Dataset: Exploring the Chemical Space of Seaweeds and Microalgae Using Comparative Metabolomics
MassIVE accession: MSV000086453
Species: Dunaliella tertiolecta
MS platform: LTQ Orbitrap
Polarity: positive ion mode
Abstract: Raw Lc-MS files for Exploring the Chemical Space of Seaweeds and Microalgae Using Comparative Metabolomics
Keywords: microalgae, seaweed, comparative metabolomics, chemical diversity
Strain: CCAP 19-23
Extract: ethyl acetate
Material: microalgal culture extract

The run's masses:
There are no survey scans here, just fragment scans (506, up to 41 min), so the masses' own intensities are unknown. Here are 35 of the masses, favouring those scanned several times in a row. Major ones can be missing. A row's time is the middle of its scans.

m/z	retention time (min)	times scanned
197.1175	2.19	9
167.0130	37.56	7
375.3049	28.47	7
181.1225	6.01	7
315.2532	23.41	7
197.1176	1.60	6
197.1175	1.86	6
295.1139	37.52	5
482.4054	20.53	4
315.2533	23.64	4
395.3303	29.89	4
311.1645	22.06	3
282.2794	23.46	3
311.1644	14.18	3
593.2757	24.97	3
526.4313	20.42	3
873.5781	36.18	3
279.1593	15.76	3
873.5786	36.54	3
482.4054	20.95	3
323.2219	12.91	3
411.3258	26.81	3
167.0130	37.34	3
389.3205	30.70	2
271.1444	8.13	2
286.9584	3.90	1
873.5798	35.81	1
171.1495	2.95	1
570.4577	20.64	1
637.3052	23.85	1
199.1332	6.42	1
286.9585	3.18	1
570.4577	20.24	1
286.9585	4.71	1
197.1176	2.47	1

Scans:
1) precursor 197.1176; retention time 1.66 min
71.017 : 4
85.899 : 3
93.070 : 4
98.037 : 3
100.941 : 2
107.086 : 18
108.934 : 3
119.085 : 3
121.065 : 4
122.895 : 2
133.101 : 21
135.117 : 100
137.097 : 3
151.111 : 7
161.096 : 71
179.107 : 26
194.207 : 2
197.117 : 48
Formula C11H16O3, ion [M+H]+. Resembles Loliolide (CC1(C)CC(O)CC2(C)OC(=O)C=C12) but not peak for peak; possibly an isomer. (Organoheterocyclic compounds / Benzofurans).
Fragment ions: m/z 197.117 C11H17O3+ precursor | m/z 179.107 C11H15O2+ (loss of H2O) | m/z 161.096 C11H13O+ (loss of 2 H2O) | m/z 151.111 C10H15O+ (loss of CH2O2) | m/z 137.097 C9H13O+ (loss of C2H4O2) | m/z 135.117 C10H15+ (loss of CH2O3) | m/z 133.101 C10H13+ (loss of CH2O2 + H2O) | m/z 121.065 C8H9O+ (loss of C3H8O2) | m/z 119.085 C9H11+ (loss of C2H6O3) | m/z 107.086 C8H11+ (loss of C3H6O3) | m/z 93.070 C7H9+

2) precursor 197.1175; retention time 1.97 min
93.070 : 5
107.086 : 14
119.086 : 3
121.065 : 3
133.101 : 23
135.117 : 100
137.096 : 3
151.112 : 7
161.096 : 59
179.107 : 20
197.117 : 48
[M+H]+ of C11H16O3. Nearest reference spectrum Loliolide, CC1(C)CC(O)CC2(C)OC(=O)C=C12; the fit is partial, so an isomer is as likely.
Fragment ions: m/z 197.117 C11H17O3+ precursor | m/z 179.107 C11H15O2+ (loss of H2O) | m/z 161.096 C11H13O+ (loss of 2 H2O) | m/z 151.112 C10H15O+ (loss of CH2O2) | m/z 137.096 C9H13O+ (loss of C2H4O2) | m/z 135.117 C10H15+ (loss of CH2O3) | m/z 133.101 C10H13+ (loss of CH2O2 + H2O) | m/z 121.065 C8H9O+ (loss of C3H8O2) | m/z 119.086 C9H11+ (loss of C2H6O3) | m/z 107.086 C8H11+ (loss of C3H6O3) | m/z 93.070 C7H9+

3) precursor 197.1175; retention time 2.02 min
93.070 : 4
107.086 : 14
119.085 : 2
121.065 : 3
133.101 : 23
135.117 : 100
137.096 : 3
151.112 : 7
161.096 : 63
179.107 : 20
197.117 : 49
Loliolide, C11H16O3, [M+H]+, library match (level 2). SMILES CC1(C)CC(O)CC2(C)OC(=O)C=C12. Class: Benzofurans.
Fragment ions: m/z 197.117 C11H17O3+ precursor | m/z 179.107 C11H15O2+ (loss of H2O) | m/z 161.096 C11H13O+ (loss of 2 H2O) | m/z 151.112 C10H15O+ (loss of CH2O2) | m/z 137.096 C9H13O+ (loss of C2H4O2) | m/z 135.117 C10H15+ (loss of CH2O3) | m/z 133.101 C10H13+ (loss of CH2O2 + H2O) | m/z 121.065 C8H9O+ (loss of C3H8O2) | m/z 119.085 C9H11+ (loss of C2H6O3) | m/z 107.086 C8H11+ (loss of C3H6O3) | m/z 93.070 C7H9+

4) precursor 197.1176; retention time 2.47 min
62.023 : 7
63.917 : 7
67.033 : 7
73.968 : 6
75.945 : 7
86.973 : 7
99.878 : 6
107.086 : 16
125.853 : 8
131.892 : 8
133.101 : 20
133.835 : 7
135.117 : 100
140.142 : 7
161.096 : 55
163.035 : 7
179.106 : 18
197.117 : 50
[M+H]+ of C11H16O3; best candidate, uncertain: Loliolide, CC1(C)CC(O)CC2(C)OC(=O)C=C12. This spectrum alone may not be enough to confirm it.
Candidates for C11H16O3 [M+H]+, with the chance of each: Loliolide, CC1(C)CC(O)CC2(C)OC(=O)C=C12, p=0.55 | not listed, p=0.45
Fragment ions: m/z 197.117 C11H17O3+ precursor | m/z 179.106 C11H15O2+ (loss of H2O) | m/z 161.096 C11H13O+ (loss of 2 H2O) | m/z 135.117 C10H15+ (loss of CH2O3) | m/z 133.101 C10H13+ (loss of CH2O2 + H2O) | m/z 107.086 C8H11+ (loss of C3H6O3)

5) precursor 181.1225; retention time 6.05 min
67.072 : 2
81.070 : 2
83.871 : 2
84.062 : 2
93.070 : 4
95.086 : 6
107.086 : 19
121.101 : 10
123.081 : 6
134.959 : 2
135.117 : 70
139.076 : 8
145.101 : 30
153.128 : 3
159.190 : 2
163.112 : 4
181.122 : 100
Formula C11H16O2, ion [M+H]+. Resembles Dihydroactinidiolide (CC1(C)CCCC2(C)OC(=O)C=C12) but not peak for peak; possibly an isomer.
Fragment ions: m/z 181.122 C11H17O2+ precursor | m/z 163.112 C11H15O+ (loss of H2O) | m/z 153.128 C10H17O+ (loss of CO) | m/z 145.101 C11H13+ (loss of 2 H2O) | m/z 139.076 C8H11O2+ (loss of C3H6) | m/z 135.117 C10H15+ (loss of CH2O2) | m/z 123.081 C8H11O+ (loss of C3H6O) | m/z 121.101 C9H13+ (loss of C2H4O2) | m/z 107.086 C8H11+ (loss of C3H6O2) | m/z 95.086 C7H11+ (loss of C4H6O2) | m/z 93.070 C7H9+ (loss of C4H8O2) | m/z 81.070 C6H9+

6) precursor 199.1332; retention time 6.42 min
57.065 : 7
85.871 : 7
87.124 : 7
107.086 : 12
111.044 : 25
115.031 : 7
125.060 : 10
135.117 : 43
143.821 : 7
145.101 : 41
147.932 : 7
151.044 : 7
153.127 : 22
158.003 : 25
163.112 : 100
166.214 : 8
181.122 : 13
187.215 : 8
Ion C11H19O3+, likely [M+H]+ of C11H18O3; structure open.
Candidates for C11H18O3 [M+H]+, with the chance of each: CC1=C(CCCCC(C)O)COC1=O (in silico), p=0.12 | 4-[(1S)-1-hydroxyhexyl]-3-methylideneoxolan-2-one, C=C1C(=O)OCC1C(O)CCCCC, p=0.04 | Alkyldihydropyrone A, CC1=C(O)CC(CCC(C)C)OC1=O, p=0.03 | not listed, p=0.81
Fragment ions: m/z 181.122 C11H17O2+ (loss of H2O) | m/z 163.112 C11H15O+ (loss of 2 H2O) | m/z 153.127 C10H17O+ (loss of CH2O2) | m/z 145.101 C11H13+ (loss of 3 H2O) | m/z 135.117 C10H15+ (loss of CH2O2 + H2O) | m/z 125.060 C7H9O2+ (loss of C4H10O) | m/z 111.044 C6H7O2+ (loss of C5H12O) | m/z 107.086 C8H11+ (loss of C3H8O3)

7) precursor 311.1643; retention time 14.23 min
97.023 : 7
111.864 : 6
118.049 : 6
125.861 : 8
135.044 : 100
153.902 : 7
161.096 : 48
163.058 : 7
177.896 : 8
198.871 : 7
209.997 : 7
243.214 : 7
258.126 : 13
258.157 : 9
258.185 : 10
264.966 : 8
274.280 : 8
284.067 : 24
[M+H]+ of C20H22O3; a weak lead is Avobenzone, COc1ccc(C(=O)CC(=O)c2ccc(C(C)(C)C)cc2)cc1 or something close to it. Class: Linear 1,3-diarylpropanoids.
Candidates for C20H22O3 [M+H]+, with the chance of each: Avobenzone, COc1ccc(C(=O)CC(=O)c2ccc(C(C)(C)C)cc2)cc1, p=0.39 | not listed, p=0.61
Fragment ions: m/z 161.096 C11H13O+ | m/z 135.044 C8H7O2+

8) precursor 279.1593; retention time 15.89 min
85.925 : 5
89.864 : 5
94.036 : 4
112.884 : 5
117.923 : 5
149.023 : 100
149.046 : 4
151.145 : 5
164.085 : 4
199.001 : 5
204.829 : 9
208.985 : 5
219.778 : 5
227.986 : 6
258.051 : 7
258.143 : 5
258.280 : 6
Ion C16H23O4+, likely [M+H]+ of C16H22O4; structure open. Class: Benzene and substituted derivatives.
Candidates for C16H22O4 [M+H]+, with the chance of each: Octyl hydrogen phthalate, CCCCCCCCOC(=O)c1ccccc1C(=O)O, p=0.04 | Diisobutyl phthalate, CC(C)COC(=O)c1ccccc1C(=O)OCC(C)C, p=0.04 | Dibutyl phthalate, CCCCOC(=O)c1ccccc1C(=O)OCCCC, p=0.03 | not listed, p=0.89
Fragment ions: m/z 149.023 C8H5O3+

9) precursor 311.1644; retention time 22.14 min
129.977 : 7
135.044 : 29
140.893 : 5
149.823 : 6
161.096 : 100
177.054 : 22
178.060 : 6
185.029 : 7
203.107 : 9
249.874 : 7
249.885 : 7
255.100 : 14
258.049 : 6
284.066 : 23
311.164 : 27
C20H22O3, seen as [M+H]+; assigned to Avobenzone, COc1ccc(C(=O)CC(=O)c2ccc(C(C)(C)C)cc2)cc1. Class: Linear 1,3-diarylpropanoids.
Candidates for C20H22O3 [M+H]+, with the chance of each: Avobenzone, COc1ccc(C(=O)CC(=O)c2ccc(C(C)(C)C)cc2)cc1, p=0.93 | not listed, p=0.07
Fragment ions: m/z 311.164 C20H23O3+ precursor | m/z 203.107 C13H15O2+ | m/z 177.054 C10H9O3+ | m/z 161.096 C11H13O+ | m/z 135.044 C8H7O2+ methylenedioxybenzyl or methoxybenzoyl

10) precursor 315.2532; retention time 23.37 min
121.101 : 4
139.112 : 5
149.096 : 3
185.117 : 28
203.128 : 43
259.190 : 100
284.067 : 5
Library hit: Dibutyl sebacate; C18H34O4; [M+H]+; C(CCCCCC(=O)OCCCC)CCC(=O)OCCCC. A positional isomer or stereoisomer could give the same spectrum.
Fragment ions: m/z 259.190 C14H27O4+ (loss of C4H8) | m/z 203.128 C10H19O4+ | m/z 185.117 C10H17O3+ | m/z 149.096 C10H13O+ | m/z 139.112 C9H15O+ | m/z 121.101 C9H13+

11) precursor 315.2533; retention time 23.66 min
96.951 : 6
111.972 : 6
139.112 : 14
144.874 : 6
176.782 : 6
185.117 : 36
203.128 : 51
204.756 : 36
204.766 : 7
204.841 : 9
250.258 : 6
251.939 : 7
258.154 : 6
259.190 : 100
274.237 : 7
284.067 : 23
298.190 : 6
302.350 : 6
[M+H]+ of C18H34O4; best candidate, uncertain: Dibutyl sebacate, CCCCOC(=O)CCCCCCCCC(=O)OCCCC.
Candidates for C18H34O4 [M+H]+, with the chance of each: Dibutyl sebacate, CCCCOC(=O)CCCCCCCCC(=O)OCCCC, p=0.58 | 10-octoxy-10-oxodecanoic acid, CCCCCCCCOC(=O)CCCCCCCCC(=O)O, p=0.04 | not listed, p=0.38
Fragment ions: m/z 259.190 C14H27O4+ (loss of C4H8) | m/z 203.128 C10H19O4+ | m/z 185.117 C10H17O3+ | m/z 139.112 C9H15O+

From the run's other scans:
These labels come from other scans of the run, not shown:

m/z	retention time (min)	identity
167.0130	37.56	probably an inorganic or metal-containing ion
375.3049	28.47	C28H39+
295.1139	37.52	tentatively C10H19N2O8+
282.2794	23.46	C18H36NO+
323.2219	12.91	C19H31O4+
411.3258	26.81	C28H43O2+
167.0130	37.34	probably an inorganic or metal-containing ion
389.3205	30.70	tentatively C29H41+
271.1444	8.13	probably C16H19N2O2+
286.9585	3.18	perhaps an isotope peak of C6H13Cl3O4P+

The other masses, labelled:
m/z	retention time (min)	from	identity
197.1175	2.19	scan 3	putatively Loliolide, C11H16O3 [M+H]+
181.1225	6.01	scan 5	tentatively Dihydroactinidiolide or an isomer, C11H16O2 [M+H]+
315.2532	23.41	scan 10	putatively Dibutyl sebacate, C18H34O4 [M+H]+, usually a lab contaminant
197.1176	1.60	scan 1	tentatively Loliolide or an isomer, C11H16O3 [M+H]+
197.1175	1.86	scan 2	tentatively Loliolide or an isomer, C11H16O3 [M+H]+
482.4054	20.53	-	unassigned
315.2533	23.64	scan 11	tentatively Dibutyl sebacate, C18H34O4 [M+H]+, usually a lab contaminant
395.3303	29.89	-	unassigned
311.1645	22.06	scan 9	Avobenzone, C20H22O3 [M+H]+
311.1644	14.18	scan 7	tentatively Avobenzone or an isomer, C20H22O3 [M+H]+
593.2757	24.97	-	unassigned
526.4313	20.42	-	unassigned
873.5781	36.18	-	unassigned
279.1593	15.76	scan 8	probably C16H22O4 [M+H]+
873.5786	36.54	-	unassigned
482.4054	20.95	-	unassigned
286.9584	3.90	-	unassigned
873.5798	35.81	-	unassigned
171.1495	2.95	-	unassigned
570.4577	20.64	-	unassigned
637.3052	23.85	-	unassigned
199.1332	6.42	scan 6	probably C11H18O3 [M+H]+
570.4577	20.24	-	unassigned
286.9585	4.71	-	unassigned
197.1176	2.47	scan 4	tentatively Loliolide, C11H16O3 [M+H]+

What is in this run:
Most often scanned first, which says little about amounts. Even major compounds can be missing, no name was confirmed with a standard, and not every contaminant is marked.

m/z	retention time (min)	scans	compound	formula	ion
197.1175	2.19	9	putatively Loliolide	C11H16O3	[M+H]+
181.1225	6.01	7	tentatively Dihydroactinidiolide or an isomer	C11H16O2	[M+H]+
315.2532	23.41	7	putatively Dibutyl sebacate, usually a lab contaminant	C18H34O4	[M+H]+
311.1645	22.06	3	Avobenzone	C20H22O3	[M+H]+